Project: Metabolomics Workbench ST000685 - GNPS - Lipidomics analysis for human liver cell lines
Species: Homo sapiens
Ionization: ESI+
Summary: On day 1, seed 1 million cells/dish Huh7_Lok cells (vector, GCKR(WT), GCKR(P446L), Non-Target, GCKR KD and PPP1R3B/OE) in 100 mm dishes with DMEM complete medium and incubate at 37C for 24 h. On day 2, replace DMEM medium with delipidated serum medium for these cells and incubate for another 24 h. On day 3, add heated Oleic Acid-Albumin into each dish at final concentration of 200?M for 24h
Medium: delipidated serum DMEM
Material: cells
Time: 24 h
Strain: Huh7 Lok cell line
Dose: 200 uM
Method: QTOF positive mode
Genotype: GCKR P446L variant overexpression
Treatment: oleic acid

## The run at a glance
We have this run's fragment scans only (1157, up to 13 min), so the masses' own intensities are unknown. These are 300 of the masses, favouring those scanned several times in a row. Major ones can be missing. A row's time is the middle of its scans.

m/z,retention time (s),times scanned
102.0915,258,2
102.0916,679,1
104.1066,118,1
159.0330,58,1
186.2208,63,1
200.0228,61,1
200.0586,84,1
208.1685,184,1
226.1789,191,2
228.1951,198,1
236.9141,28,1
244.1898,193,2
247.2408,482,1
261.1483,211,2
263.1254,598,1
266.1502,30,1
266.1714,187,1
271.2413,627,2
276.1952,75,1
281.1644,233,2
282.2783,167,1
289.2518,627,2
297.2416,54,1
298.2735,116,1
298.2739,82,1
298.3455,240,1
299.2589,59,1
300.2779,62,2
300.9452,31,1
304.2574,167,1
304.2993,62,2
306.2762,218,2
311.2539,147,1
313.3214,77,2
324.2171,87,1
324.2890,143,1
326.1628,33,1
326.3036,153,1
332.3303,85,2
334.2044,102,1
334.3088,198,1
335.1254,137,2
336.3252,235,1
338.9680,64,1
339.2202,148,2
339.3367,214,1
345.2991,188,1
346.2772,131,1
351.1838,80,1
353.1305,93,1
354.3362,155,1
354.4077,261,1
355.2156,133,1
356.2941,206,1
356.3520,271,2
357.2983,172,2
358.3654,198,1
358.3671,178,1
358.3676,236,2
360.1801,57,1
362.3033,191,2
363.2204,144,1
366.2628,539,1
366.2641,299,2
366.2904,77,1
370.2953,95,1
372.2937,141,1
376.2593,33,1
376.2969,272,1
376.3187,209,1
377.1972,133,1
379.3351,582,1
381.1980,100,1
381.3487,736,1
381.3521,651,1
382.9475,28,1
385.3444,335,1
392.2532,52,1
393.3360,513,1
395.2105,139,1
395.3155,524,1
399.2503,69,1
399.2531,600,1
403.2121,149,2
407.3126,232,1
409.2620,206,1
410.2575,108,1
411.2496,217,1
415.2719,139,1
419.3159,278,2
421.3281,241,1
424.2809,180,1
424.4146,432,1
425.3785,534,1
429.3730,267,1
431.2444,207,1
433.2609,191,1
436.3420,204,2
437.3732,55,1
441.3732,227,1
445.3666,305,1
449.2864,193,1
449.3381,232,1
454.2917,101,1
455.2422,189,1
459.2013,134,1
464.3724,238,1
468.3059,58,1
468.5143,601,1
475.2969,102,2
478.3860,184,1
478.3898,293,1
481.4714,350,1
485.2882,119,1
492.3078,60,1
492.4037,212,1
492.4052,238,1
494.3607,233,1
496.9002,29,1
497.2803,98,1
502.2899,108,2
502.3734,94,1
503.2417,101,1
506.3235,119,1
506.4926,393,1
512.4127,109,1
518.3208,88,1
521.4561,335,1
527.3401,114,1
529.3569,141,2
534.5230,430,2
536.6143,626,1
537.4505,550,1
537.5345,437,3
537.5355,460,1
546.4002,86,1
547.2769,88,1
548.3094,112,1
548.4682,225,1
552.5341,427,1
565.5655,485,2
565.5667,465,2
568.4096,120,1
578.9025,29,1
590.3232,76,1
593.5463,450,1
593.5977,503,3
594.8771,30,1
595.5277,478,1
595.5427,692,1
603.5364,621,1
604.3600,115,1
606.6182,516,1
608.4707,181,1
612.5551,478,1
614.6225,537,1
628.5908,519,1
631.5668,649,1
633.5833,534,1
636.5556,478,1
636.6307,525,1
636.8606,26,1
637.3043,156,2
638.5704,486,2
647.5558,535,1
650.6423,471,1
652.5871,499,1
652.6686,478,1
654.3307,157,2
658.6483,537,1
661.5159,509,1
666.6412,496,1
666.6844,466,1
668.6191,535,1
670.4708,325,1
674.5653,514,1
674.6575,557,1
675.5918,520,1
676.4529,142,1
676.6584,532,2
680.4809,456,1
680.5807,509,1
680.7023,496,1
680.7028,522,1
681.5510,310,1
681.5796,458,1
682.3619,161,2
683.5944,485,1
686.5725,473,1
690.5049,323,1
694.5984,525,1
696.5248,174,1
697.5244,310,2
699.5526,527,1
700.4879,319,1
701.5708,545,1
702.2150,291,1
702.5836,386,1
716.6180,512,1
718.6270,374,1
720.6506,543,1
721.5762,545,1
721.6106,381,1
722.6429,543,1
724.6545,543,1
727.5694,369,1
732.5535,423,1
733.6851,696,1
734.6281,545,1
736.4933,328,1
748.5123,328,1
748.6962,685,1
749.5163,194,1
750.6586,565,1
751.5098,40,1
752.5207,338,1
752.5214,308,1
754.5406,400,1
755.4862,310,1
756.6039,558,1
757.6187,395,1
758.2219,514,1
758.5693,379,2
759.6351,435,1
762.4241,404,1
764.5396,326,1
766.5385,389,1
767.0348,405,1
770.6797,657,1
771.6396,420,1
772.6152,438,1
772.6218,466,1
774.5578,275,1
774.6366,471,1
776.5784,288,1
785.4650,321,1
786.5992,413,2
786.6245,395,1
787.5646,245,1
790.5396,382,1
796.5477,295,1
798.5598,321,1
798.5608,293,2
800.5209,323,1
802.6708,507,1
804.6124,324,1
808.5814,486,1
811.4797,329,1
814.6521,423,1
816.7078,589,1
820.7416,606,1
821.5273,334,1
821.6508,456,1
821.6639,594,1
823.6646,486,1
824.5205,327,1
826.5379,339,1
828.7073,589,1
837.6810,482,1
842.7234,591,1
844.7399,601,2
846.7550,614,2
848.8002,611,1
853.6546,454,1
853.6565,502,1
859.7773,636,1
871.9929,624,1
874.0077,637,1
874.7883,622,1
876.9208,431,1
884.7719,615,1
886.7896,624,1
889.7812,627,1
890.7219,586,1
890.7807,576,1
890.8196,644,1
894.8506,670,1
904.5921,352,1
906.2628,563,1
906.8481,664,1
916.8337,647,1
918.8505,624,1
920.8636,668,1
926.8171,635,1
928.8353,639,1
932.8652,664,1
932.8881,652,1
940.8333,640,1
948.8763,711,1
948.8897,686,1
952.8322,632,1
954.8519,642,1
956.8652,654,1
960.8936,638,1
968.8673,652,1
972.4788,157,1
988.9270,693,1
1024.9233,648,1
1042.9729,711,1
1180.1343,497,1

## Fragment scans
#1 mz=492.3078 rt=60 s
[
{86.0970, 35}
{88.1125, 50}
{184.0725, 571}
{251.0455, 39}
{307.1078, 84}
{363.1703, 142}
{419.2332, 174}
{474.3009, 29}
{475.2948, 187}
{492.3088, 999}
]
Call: lysophosphatidylcholine; LPC 16:2; C24H46NO7P; [M+H]+. Double-bond position and branching are not determined.
Annotated peaks: m/z 492.3088 C24H47NO7P+ precursor; m/z 474.3009 C24H45NO6P+ loss of H2O; m/z 251.0455 C12H12O4P+; m/z 184.0725 C5H15NO4P+; m/z 88.1125 C5H14N+; m/z 86.0970 C5H12N+

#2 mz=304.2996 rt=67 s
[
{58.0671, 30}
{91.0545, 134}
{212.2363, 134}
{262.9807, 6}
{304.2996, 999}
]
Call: [M]+ of C21H38N: Benzododecinium, CCCCCCCCCCCC[N+](C)(C)Cc1ccccc1, or an isomer much like it.
Annotated peaks: m/z 304.2996 C21H38N+ precursor; m/z 212.2363 C14H30N+ loss of C7H8; m/z 91.0545 C7H7+

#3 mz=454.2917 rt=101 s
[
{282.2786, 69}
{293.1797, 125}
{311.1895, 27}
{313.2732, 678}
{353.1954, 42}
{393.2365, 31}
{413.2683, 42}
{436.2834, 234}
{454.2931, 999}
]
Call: Lipid: LPE 16:0 (C21H44NO7P, [M+H]+).
Annotated peaks: m/z 454.2931 C21H45NO7P+ precursor; m/z 436.2834 C21H43NO6P+ loss of H2O; m/z 413.2683 C19H42O7P+ loss of C2H3N; m/z 393.2365 C19H38O6P+ loss of C2H7NO; m/z 313.2732 C19H37O3+; m/z 282.2786 C18H36NO+

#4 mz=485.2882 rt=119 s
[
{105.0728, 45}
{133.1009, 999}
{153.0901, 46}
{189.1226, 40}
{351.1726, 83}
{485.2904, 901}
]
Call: [M+H]+ of C29H40O6, probably CCCc1ccc(C2OC(C(O)CO)C3OC(c4ccc(CCC)cc4)OC(CCC)C3O2)cc1. A better scan would help confirm this.
Annotated peaks: m/z 485.2904 C29H41O6+ precursor; m/z 153.0901 C9H13O2+; m/z 133.1009 C10H13+
Possible structures for C29H40O6 [M+H]+ (probability): CCCc1ccc(C2OC(C(O)CO)C3OC(c4ccc(CCC)cc4)OC(CCC)C3O2)cc1 (0.80); not listed (0.20)

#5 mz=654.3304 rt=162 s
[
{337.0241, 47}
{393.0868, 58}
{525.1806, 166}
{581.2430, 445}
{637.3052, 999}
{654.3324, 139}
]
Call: Tentatively CC(C)(C)c1ccc(OP2(=O)OCC3(CO2)COP(=O)(Oc2ccc(C(C)(C)C)cc2C(C)(C)C)OC3)c(C(C)(C)C)c1 (C33H50O8P2, [M+NH4]+).
Annotated peaks: m/z 654.3324 C33H54NO8P2+ precursor; m/z 637.3052 C33H51O8P2+ loss of NH3; m/z 581.2430 C29H43O8P2+ loss of C4H11N; m/z 525.1806 C25H35O8P2+; m/z 393.0868 C15H23O8P2+
Possible structures for C33H50O8P2 [M+NH4]+ (probability): CC(C)(C)c1ccc(OP2(=O)OCC3(CO2)COP(=O)(Oc2ccc(C(C)(C)C)cc2C(C)(C)C)OC3)c(C(C)(C)C)c1 (0.63); not listed (0.37)

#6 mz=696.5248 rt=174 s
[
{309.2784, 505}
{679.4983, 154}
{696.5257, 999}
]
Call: [M+NH4]+ of C36H70O11; a weak lead is CCCCCCCCC=CCCCCCCCC(=O)OCCOCCOCCOCCOCCOCCOCCOCCOCCO or something close to it.
Annotated peaks: m/z 696.5257 C36H74NO11+ precursor; m/z 679.4983 C36H71O11+ loss of NH3; m/z 309.2784 C20H37O2+

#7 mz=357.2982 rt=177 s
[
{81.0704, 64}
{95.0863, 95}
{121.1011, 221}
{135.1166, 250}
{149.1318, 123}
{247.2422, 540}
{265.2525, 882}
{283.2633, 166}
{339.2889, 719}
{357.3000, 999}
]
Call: [M+H]+ of MG 18:1, C21H40O4; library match, given at the level the spectrum supports.
Annotated peaks: m/z 357.3000 C21H41O4+ precursor; m/z 339.2889 C21H39O3+ loss of H2O; m/z 283.2633 C18H35O2+ loss of C3H6O2; m/z 265.2525 C18H33O+ loss of C3H8O3; m/z 247.2422 C18H31+; m/z 149.1318 C11H17+; m/z 135.1166 C10H15+; m/z 121.1011 C9H13+; m/z 95.0863 C7H11+; m/z 81.0704 C6H9+

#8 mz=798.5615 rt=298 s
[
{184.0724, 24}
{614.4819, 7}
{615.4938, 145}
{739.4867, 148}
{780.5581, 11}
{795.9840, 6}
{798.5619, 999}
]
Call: Likely the lipid PC 34:1;O (C42H82NO9P, [M+Na]+).
Annotated peaks: m/z 798.5619 C42H82NNaO9P+ precursor; m/z 739.4867 C39H73NaO9P+ loss of C3H9N

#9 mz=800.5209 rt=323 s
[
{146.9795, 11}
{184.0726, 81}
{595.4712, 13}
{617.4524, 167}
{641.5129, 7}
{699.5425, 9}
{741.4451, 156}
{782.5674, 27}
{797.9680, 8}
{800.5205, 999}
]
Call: Tentatively the lipid PC 36:6 (C44H76NO8P, [M+Na]+).
Annotated peaks: m/z 800.5205 C44H76NNaO8P+ precursor; m/z 741.4451 C41H67NaO8P+ loss of C3H9N

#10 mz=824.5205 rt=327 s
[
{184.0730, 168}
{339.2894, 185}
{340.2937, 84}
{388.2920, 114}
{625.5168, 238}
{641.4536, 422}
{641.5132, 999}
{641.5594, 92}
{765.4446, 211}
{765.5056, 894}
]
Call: Tentatively the lipid PC 38:8 (C46H76NO8P, [M+Na]+). Another ion of the same compound would help confirm this.
Annotated peaks: m/z 765.4446 C43H67NaO8P+ loss of C3H9N; m/z 641.5594 C44H74NaO+; m/z 388.2920 C19H44NNaO3P+; m/z 339.2894 C21H39O3+

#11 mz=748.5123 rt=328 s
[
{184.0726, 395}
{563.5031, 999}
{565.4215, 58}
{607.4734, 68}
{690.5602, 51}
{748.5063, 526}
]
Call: Lipid: PS 33:1 (C39H74NO10P, [M+H]+).
Annotated peaks: m/z 748.5063 C39H75NO10P+ precursor; m/z 563.5031 C36H67O4+

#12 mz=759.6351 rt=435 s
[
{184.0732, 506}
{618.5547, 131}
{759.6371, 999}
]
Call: SM 38:1;O2, C43H87N2O6P, [M+H]+; sphingomyelin by its class-specific fragments. Sum composition; the individual chains are not resolved.
Annotated peaks: m/z 759.6371 C43H88N2O6P+ precursor; m/z 618.5547 C36H77NO4P+; m/z 184.0732 C5H15NO4P+

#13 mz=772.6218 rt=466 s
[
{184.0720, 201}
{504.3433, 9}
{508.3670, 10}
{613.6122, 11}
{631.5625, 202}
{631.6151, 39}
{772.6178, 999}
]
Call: ether phosphatidylcholine; PC O-36:2; C44H86NO7P; [M+H]+. Only the total of carbons and double bonds is known.
Annotated peaks: m/z 772.6178 C44H87NO7P+ precursor; m/z 631.6151 C39H84O3P+; m/z 631.5625 C41H75O4+; m/z 613.6122 C39H81O4+; m/z 504.3433 C26H51NO6P+; m/z 184.0720 C5H15NO4P+

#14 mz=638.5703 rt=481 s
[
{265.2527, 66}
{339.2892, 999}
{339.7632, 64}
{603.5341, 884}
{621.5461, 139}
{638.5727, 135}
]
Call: Level 3: DG 18:1_18:1 | C39H72O5 | [M+NH4]+. Chain lengths come from the fragments; sn-positions and double-bond positions are open.
Annotated peaks: m/z 638.5727 C39H76NO5+ precursor; m/z 621.5461 C39H73O5+ loss of NH3; m/z 603.5341 C39H71O4+ loss of H2O + NH3; m/z 339.2892 C21H39O3+; m/z 265.2527 C18H33O+

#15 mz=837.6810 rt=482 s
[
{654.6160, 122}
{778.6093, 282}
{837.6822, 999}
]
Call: Lipid SM 42:1;O2 (C47H95N2O6P, [M+Na]+); chains and positions are not fixed.
Annotated peaks: m/z 837.6822 C47H95N2NaO6P+ precursor; m/z 778.6093 C44H86NNaO6P+ loss of C3H9N

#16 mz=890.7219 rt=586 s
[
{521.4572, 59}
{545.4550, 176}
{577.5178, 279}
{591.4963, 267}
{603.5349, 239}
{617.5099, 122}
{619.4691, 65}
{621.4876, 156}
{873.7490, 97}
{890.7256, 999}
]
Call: [M+NH4]+ of TG 54:9, C57H92O6 (rule-based lipid annotation).
Annotated peaks: m/z 890.7256 C57H96NO6+ precursor; m/z 621.4876 C41H65O4+; m/z 619.4691 C41H63O4+; m/z 617.5099 C39H69O5+; m/z 603.5349 C39H71O4+; m/z 591.4963 C37H67O5+; m/z 577.5178 C37H69O4+; m/z 545.4550 C35H61O4+; m/z 521.4572 C33H61O4+

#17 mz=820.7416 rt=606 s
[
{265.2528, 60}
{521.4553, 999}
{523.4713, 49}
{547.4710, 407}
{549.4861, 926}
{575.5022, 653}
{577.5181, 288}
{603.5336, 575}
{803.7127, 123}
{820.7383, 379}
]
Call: Level 3: TG 48:2 | C51H94O6 | [M+NH4]+. Only the total of carbons and double bonds is known.
Annotated peaks: m/z 820.7383 C51H98NO6+ precursor; m/z 803.7127 C51H95O6+ loss of NH3; m/z 603.5336 C39H71O4+; m/z 577.5181 C37H69O4+; m/z 575.5022 C37H67O4+; m/z 549.4861 C35H65O4+; m/z 547.4710 C35H63O4+; m/z 523.4713 C33H63O4+; m/z 521.4553 C33H61O4+; m/z 265.2528 C18H33O+

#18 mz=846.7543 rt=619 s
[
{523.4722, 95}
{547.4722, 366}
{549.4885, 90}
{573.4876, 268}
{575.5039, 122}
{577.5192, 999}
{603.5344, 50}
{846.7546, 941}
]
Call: [M+NH4]+ of TG 50:3, C53H96O6 (rule-based lipid annotation). Sum composition; the individual chains are not resolved.
Annotated peaks: m/z 846.7546 C53H100NO6+ precursor; m/z 603.5344 C39H71O4+; m/z 577.5192 C37H69O4+; m/z 575.5039 C37H67O4+; m/z 573.4876 C37H65O4+; m/z 549.4885 C35H65O4+; m/z 547.4722 C35H63O4+; m/z 523.4722 C33H63O4+

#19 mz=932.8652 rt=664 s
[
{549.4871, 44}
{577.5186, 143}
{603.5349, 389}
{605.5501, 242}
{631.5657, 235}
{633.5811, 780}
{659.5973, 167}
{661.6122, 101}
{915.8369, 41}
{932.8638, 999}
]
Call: triacylglycerol; TG 56:2; C59H110O6; [M+NH4]+.
Annotated peaks: m/z 932.8638 C59H114NO6+ precursor; m/z 915.8369 C59H111O6+ loss of NH3; m/z 661.6122 C43H81O4+; m/z 659.5973 C43H79O4+; m/z 633.5811 C41H77O4+; m/z 631.5657 C41H75O4+; m/z 605.5501 C39H73O4+; m/z 603.5349 C39H71O4+; m/z 577.5186 C37H69O4+; m/z 549.4871 C35H65O4+

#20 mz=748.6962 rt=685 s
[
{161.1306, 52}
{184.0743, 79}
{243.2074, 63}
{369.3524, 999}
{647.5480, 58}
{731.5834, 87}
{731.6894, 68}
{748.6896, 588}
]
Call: Level 3: CE 24:3 | C51H86O2 | [M+NH4]+.
Annotated peaks: m/z 748.6896 C51H90NO2+ precursor; m/z 369.3524 C27H45+

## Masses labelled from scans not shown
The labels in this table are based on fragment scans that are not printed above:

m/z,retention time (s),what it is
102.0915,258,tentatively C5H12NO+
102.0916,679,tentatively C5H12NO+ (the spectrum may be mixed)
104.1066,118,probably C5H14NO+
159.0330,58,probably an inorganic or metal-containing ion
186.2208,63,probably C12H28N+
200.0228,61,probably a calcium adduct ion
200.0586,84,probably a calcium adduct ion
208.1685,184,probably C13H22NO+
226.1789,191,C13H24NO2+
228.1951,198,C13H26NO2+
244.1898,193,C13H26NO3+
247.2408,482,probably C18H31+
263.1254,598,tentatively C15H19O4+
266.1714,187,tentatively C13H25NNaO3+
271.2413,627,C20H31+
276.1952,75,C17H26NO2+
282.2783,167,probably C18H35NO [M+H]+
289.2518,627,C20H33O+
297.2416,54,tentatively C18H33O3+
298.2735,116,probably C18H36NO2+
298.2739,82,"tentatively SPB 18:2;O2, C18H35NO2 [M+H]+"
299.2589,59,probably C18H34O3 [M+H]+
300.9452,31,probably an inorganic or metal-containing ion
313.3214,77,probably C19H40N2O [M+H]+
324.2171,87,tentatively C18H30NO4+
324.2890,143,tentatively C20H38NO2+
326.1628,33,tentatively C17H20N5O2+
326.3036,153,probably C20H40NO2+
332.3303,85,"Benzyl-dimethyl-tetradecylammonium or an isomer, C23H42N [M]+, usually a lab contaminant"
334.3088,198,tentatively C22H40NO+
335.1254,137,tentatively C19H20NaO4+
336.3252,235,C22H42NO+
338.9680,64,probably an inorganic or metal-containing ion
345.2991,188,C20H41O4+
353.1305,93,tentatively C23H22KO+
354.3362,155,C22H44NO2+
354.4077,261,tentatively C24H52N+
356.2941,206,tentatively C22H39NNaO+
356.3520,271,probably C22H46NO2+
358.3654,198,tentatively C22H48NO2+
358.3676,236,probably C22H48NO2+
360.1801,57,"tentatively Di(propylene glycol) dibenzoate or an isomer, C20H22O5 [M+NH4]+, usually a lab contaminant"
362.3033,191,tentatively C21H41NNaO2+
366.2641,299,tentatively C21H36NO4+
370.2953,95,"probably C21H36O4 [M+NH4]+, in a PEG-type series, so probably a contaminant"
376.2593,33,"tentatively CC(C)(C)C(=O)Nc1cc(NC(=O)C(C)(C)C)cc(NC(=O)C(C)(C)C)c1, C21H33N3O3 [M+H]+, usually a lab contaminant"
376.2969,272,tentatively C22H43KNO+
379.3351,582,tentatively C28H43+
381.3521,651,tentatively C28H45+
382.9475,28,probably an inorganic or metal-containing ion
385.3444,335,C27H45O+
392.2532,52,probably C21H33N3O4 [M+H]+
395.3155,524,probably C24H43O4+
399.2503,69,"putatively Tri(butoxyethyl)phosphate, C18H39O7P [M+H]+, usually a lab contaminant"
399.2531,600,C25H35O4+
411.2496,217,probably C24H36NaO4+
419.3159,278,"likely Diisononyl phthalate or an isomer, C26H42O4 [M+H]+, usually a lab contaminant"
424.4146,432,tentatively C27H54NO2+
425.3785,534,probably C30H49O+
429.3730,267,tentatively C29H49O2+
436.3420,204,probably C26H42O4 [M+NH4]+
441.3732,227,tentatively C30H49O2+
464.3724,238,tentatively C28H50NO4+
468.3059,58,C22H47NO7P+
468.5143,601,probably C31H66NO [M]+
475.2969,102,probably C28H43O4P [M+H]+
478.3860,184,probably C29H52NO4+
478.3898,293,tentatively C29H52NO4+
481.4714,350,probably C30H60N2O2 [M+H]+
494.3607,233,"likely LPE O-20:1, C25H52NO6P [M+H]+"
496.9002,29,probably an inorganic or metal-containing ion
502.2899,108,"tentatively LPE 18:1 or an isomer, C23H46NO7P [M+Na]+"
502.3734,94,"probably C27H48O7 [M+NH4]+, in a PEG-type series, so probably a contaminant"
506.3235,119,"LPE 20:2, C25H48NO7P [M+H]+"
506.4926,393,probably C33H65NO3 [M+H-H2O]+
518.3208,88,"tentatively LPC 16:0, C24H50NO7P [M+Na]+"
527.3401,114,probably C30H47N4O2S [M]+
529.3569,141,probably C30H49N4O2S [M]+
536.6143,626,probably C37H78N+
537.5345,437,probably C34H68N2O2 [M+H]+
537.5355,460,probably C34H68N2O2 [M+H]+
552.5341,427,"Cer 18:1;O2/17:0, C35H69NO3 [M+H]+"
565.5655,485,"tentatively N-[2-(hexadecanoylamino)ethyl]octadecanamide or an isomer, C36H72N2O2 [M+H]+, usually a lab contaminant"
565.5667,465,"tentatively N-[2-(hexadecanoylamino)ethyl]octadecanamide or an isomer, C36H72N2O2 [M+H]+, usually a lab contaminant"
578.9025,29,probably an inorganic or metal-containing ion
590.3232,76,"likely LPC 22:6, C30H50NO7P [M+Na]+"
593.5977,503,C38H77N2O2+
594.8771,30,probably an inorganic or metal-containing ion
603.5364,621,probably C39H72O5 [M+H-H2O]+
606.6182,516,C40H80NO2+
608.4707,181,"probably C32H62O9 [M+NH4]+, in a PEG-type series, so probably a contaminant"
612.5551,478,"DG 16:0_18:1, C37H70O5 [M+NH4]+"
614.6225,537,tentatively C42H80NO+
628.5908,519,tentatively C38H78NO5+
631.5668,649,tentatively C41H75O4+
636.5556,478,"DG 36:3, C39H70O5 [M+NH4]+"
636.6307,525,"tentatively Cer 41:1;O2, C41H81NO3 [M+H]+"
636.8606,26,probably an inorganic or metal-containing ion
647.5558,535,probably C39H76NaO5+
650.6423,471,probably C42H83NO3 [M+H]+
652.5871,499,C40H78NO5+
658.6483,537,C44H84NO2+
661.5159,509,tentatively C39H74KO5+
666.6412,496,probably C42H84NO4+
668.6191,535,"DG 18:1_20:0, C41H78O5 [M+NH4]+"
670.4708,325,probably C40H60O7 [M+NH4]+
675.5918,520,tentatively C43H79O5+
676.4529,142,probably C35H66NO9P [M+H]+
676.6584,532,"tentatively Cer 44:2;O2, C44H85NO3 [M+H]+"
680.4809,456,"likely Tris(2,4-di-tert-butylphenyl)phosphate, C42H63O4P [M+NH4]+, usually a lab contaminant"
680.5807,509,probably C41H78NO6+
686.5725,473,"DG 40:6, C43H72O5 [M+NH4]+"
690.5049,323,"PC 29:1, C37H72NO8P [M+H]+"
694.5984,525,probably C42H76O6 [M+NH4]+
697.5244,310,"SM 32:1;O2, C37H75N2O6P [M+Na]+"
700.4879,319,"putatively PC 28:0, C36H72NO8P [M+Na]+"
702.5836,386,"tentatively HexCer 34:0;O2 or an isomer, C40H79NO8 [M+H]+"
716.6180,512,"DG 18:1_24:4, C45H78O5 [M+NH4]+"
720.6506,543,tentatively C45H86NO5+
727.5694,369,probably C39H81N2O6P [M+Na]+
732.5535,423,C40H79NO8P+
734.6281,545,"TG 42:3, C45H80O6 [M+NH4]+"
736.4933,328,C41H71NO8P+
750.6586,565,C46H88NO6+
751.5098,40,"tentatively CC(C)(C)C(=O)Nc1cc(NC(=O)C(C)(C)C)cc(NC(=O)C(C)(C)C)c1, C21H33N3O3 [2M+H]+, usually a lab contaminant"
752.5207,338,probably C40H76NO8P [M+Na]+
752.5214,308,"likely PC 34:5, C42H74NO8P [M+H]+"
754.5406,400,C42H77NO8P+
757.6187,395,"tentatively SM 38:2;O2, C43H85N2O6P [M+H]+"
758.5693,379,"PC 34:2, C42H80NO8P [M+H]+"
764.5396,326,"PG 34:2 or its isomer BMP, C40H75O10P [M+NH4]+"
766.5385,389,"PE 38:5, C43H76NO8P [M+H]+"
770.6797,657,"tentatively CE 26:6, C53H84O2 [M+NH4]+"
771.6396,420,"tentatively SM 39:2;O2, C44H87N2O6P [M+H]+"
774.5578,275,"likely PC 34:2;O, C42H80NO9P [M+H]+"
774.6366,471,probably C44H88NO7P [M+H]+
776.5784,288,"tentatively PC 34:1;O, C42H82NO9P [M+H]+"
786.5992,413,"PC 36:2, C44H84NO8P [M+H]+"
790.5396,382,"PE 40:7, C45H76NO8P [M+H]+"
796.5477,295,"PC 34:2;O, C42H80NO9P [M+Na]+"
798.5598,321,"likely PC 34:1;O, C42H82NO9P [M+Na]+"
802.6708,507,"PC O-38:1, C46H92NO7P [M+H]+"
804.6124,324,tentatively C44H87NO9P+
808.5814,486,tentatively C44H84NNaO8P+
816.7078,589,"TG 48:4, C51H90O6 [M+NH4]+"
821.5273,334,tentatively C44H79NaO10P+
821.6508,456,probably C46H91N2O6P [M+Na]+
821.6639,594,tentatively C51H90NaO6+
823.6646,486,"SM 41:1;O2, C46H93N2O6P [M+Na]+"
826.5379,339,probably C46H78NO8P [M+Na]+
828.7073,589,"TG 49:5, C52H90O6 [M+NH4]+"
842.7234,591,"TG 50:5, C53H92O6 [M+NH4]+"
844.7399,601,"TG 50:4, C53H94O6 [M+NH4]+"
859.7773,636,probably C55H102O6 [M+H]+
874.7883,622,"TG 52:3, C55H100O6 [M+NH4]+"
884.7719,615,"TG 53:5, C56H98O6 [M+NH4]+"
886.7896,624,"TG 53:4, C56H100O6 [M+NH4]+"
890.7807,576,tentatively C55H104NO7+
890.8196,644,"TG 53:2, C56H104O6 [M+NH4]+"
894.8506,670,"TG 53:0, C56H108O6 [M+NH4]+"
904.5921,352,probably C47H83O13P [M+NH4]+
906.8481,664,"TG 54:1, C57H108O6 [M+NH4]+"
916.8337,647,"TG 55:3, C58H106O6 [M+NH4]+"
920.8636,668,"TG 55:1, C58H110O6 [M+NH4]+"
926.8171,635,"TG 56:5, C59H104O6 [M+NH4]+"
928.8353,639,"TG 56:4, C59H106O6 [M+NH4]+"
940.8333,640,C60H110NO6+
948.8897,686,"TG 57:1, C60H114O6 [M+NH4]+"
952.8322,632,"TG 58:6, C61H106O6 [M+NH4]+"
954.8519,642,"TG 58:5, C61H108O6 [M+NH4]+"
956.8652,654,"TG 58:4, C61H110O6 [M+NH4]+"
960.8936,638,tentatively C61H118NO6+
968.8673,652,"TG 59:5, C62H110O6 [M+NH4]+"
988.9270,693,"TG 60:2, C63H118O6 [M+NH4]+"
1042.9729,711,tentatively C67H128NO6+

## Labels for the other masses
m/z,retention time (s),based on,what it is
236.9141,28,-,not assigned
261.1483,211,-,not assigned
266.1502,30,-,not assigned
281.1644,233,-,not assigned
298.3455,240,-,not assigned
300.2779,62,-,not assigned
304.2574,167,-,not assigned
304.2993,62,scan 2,"Benzododecinium or an isomer, C21H38N [M]+, usually a lab contaminant"
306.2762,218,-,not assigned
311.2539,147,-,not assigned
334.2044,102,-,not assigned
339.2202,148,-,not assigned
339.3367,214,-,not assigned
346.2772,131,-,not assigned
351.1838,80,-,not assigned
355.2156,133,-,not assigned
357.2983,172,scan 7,"putatively MG 18:1, C21H40O4 [M+H]+"
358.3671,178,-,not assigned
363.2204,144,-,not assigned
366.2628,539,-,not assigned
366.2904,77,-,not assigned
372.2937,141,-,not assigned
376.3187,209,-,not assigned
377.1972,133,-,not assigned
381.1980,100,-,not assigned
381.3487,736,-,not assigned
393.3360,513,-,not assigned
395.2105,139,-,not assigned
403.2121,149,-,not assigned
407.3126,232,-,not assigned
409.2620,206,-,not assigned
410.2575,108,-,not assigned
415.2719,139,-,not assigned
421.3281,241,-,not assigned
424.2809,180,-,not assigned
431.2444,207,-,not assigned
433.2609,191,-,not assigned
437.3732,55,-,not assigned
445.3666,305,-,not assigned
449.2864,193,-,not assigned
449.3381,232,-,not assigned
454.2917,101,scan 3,"LPE 16:0, C21H44NO7P [M+H]+"
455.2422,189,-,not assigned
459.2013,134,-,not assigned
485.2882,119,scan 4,"likely CCCc1ccc(C2OC(C(O)CO)C3OC(c4ccc(CCC)cc4)OC(CCC)C3O2)cc1, C29H40O6 [M+H]+"
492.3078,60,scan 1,"LPC 16:2, C24H46NO7P [M+H]+"
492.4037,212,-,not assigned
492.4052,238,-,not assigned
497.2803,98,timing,probably [M+Na]+ of the molecule that gives 475.2969 (C28H43O4P)
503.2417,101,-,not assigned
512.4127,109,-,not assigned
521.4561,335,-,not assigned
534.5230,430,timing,probably [M+H-H2O]+ of the molecule that gives 552.5341 (Cer 18:1;O2/17:0)
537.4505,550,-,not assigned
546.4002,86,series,"likely a PEG-type polymer or detergent, in a series with steps of C2H4O"
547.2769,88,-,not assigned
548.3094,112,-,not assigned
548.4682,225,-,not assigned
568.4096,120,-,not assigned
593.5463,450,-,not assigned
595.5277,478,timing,probably [M+H]+ of the molecule that gives 612.5551 (DG 16:0_18:1)
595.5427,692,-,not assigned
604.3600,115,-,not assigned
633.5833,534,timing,probably [M+H-H2O]+ of the molecule that gives 668.6191 (DG 18:1_20:0)
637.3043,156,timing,"probably [M+H]+ of the molecule that gives 654.3307 (C33H50O8P2), usually a lab contaminant"
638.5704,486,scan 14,"DG 18:1_18:1, C39H72O5 [M+NH4]+"
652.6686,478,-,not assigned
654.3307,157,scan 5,"tentatively CC(C)(C)c1ccc(OP2(=O)OCC3(CO2)COP(=O)(Oc2ccc(C(C)(C)C)cc2C(C)(C)C)OC3)c(C(C)(C)C)c1, C33H50O8P2 [M+NH4]+, usually a lab contaminant"
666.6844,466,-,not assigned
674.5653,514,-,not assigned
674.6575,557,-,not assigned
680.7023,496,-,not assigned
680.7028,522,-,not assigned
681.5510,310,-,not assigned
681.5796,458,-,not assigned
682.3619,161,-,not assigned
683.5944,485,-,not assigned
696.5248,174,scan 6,"tentatively CCCCCCCCC=CCCCCCCCC(=O)OCCOCCOCCOCCOCCOCCOCCOCCOCCO or an isomer, C36H70O11 [M+NH4]+, usually a lab contaminant"
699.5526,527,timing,probably [M+Na]+ of the molecule that gives 694.5984 (C42H76O6)
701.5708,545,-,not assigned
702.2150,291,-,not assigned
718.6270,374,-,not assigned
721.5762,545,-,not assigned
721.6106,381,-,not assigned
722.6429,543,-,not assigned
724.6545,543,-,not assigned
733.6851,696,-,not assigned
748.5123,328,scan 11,"PS 33:1, C39H74NO10P [M+H]+"
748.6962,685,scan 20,"CE 24:3, C51H86O2 [M+NH4]+"
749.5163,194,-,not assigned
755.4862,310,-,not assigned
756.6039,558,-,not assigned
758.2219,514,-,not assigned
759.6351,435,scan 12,"SM 38:1;O2, C43H87N2O6P [M+H]+"
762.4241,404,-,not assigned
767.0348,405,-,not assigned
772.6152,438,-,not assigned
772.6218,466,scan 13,"PC O-36:2, C44H86NO7P [M+H]+"
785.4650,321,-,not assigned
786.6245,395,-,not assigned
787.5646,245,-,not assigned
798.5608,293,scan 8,"likely PC 34:1;O, C42H82NO9P [M+Na]+"
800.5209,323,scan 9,"tentatively PC 36:6, C44H76NO8P [M+Na]+"
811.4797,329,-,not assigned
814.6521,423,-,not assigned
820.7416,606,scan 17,"TG 48:2, C51H94O6 [M+NH4]+"
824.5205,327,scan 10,"tentatively PC 38:8, C46H76NO8P [M+Na]+"
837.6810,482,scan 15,"SM 42:1;O2, C47H95N2O6P [M+Na]+"
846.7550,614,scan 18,"TG 50:3, C53H96O6 [M+NH4]+"
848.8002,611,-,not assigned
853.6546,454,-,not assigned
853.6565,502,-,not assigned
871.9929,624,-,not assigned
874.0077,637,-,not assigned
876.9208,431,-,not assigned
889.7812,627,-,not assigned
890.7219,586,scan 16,"TG 54:9, C57H92O6 [M+NH4]+"
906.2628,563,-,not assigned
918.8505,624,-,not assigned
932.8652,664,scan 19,"TG 56:2, C59H110O6 [M+NH4]+"
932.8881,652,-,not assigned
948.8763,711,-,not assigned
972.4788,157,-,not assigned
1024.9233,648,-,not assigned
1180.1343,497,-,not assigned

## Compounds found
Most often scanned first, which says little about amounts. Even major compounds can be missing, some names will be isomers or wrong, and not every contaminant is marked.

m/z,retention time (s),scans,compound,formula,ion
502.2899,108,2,tentatively LPE 18:1 or an isomer,C23H46NO7P,[M+Na]+
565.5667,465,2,"tentatively N-[2-(hexadecanoylamino)ethyl]octadecanamide or an isomer, usually a lab contaminant",C36H72N2O2,[M+H]+
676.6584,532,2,tentatively Cer 44:2;O2,C44H85NO3,[M+H]+
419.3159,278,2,"likely Diisononyl phthalate or an isomer, usually a lab contaminant",C26H42O4,[M+H]+
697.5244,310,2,SM 32:1;O2,C37H75N2O6P,[M+Na]+
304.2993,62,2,"Benzododecinium or an isomer, usually a lab contaminant",C21H38N,[M]+
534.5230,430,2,Cer 18:1;O2/17:0,C35H69NO3,probably [M+H-H2O]+
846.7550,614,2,TG 50:3,C53H96O6,[M+NH4]+
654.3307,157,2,"tentatively CC(C)(C)c1ccc(OP2(=O)OCC3(CO2)COP(=O)(Oc2ccc(C(C)(C)C)cc2C(C)(C)C)OC3)c(C(C)(C)C)c1, usually a lab contaminant",C33H50O8P2,[M+NH4]+
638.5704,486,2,DG 18:1_18:1,C39H72O5,[M+NH4]+
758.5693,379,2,PC 34:2,C42H80NO8P,[M+H]+
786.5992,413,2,PC 36:2,C44H84NO8P,[M+H]+
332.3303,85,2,"Benzyl-dimethyl-tetradecylammonium or an isomer, usually a lab contaminant",C23H42N,[M]+
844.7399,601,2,TG 50:4,C53H94O6,[M+NH4]+
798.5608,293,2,likely PC 34:1;O,C42H82NO9P,[M+Na]+
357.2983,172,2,putatively MG 18:1,C21H40O4,[M+H]+
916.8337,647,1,TG 55:3,C58H106O6,[M+NH4]+
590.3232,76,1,likely LPC 22:6,C30H50NO7P,[M+Na]+
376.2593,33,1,"tentatively CC(C)(C)C(=O)Nc1cc(NC(=O)C(C)(C)C)cc(NC(=O)C(C)(C)C)c1, usually a lab contaminant",C21H33N3O3,[M+H]+
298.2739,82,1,tentatively SPB 18:2;O2,C18H35NO2,[M+H]+
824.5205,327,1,tentatively PC 38:8,C46H76NO8P,[M+Na]+
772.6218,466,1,PC O-36:2,C44H86NO7P,[M+H]+
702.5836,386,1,tentatively HexCer 34:0;O2 or an isomer,C40H79NO8,[M+H]+
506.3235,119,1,LPE 20:2,C25H48NO7P,[M+H]+
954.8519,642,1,TG 58:5,C61H108O6,[M+NH4]+
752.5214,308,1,likely PC 34:5,C42H74NO8P,[M+H]+
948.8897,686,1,TG 57:1,C60H114O6,[M+NH4]+
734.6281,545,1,TG 42:3,C45H80O6,[M+NH4]+
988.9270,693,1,TG 60:2,C63H118O6,[M+NH4]+
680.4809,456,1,"likely Tris(2,4-di-tert-butylphenyl)phosphate, usually a lab contaminant",C42H63O4P,[M+NH4]+
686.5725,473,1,DG 40:6,C43H72O5,[M+NH4]+
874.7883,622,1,TG 52:3,C55H100O6,[M+NH4]+
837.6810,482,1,SM 42:1;O2,C47H95N2O6P,[M+Na]+
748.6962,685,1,CE 24:3,C51H86O2,[M+NH4]+
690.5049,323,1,PC 29:1,C37H72NO8P,[M+H]+
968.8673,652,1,TG 59:5,C62H110O6,[M+NH4]+
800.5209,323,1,tentatively PC 36:6,C44H76NO8P,[M+Na]+
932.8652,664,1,TG 56:2,C59H110O6,[M+NH4]+
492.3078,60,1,LPC 16:2,C24H46NO7P,[M+H]+
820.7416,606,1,TG 48:2,C51H94O6,[M+NH4]+
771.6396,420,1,tentatively SM 39:2;O2,C44H87N2O6P,[M+H]+
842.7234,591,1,TG 50:5,C53H92O6,[M+NH4]+
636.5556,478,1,DG 36:3,C39H70O5,[M+NH4]+
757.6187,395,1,tentatively SM 38:2;O2,C43H85N2O6P,[M+H]+
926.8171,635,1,TG 56:5,C59H104O6,[M+NH4]+
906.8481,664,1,TG 54:1,C57H108O6,[M+NH4]+
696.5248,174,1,"tentatively CCCCCCCCC=CCCCCCCCC(=O)OCCOCCOCCOCCOCCOCCOCCOCCOCCO or an isomer, usually a lab contaminant",C36H70O11,[M+NH4]+
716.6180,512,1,DG 18:1_24:4,C45H78O5,[M+NH4]+
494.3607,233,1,likely LPE O-20:1,C25H52NO6P,[M+H]+
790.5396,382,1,PE 40:7,C45H76NO8P,[M+H]+
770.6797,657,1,tentatively CE 26:6,C53H84O2,[M+NH4]+
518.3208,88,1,tentatively LPC 16:0,C24H50NO7P,[M+Na]+
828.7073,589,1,TG 49:5,C52H90O6,[M+NH4]+
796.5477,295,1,PC 34:2;O,C42H80NO9P,[M+Na]+
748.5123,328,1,PS 33:1,C39H74NO10P,[M+H]+
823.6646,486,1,SM 41:1;O2,C46H93N2O6P,[M+Na]+
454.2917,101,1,LPE 16:0,C21H44NO7P,[M+H]+
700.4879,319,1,putatively PC 28:0,C36H72NO8P,[M+Na]+
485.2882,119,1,likely CCCc1ccc(C2OC(C(O)CO)C3OC(c4ccc(CCC)cc4)OC(CCC)C3O2)cc1,C29H40O6,[M+H]+
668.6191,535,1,DG 18:1_20:0,C41H78O5,[M+NH4]+
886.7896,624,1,TG 53:4,C56H100O6,[M+NH4]+
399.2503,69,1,"putatively Tri(butoxyethyl)phosphate, usually a lab contaminant",C18H39O7P,[M+H]+
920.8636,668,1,TG 55:1,C58H110O6,[M+NH4]+
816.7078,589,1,TG 48:4,C51H90O6,[M+NH4]+
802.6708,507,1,PC O-38:1,C46H92NO7P,[M+H]+
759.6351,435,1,SM 38:1;O2,C43H87N2O6P,[M+H]+
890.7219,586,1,TG 54:9,C57H92O6,[M+NH4]+
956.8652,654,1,TG 58:4,C61H110O6,[M+NH4]+
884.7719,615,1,TG 53:5,C56H98O6,[M+NH4]+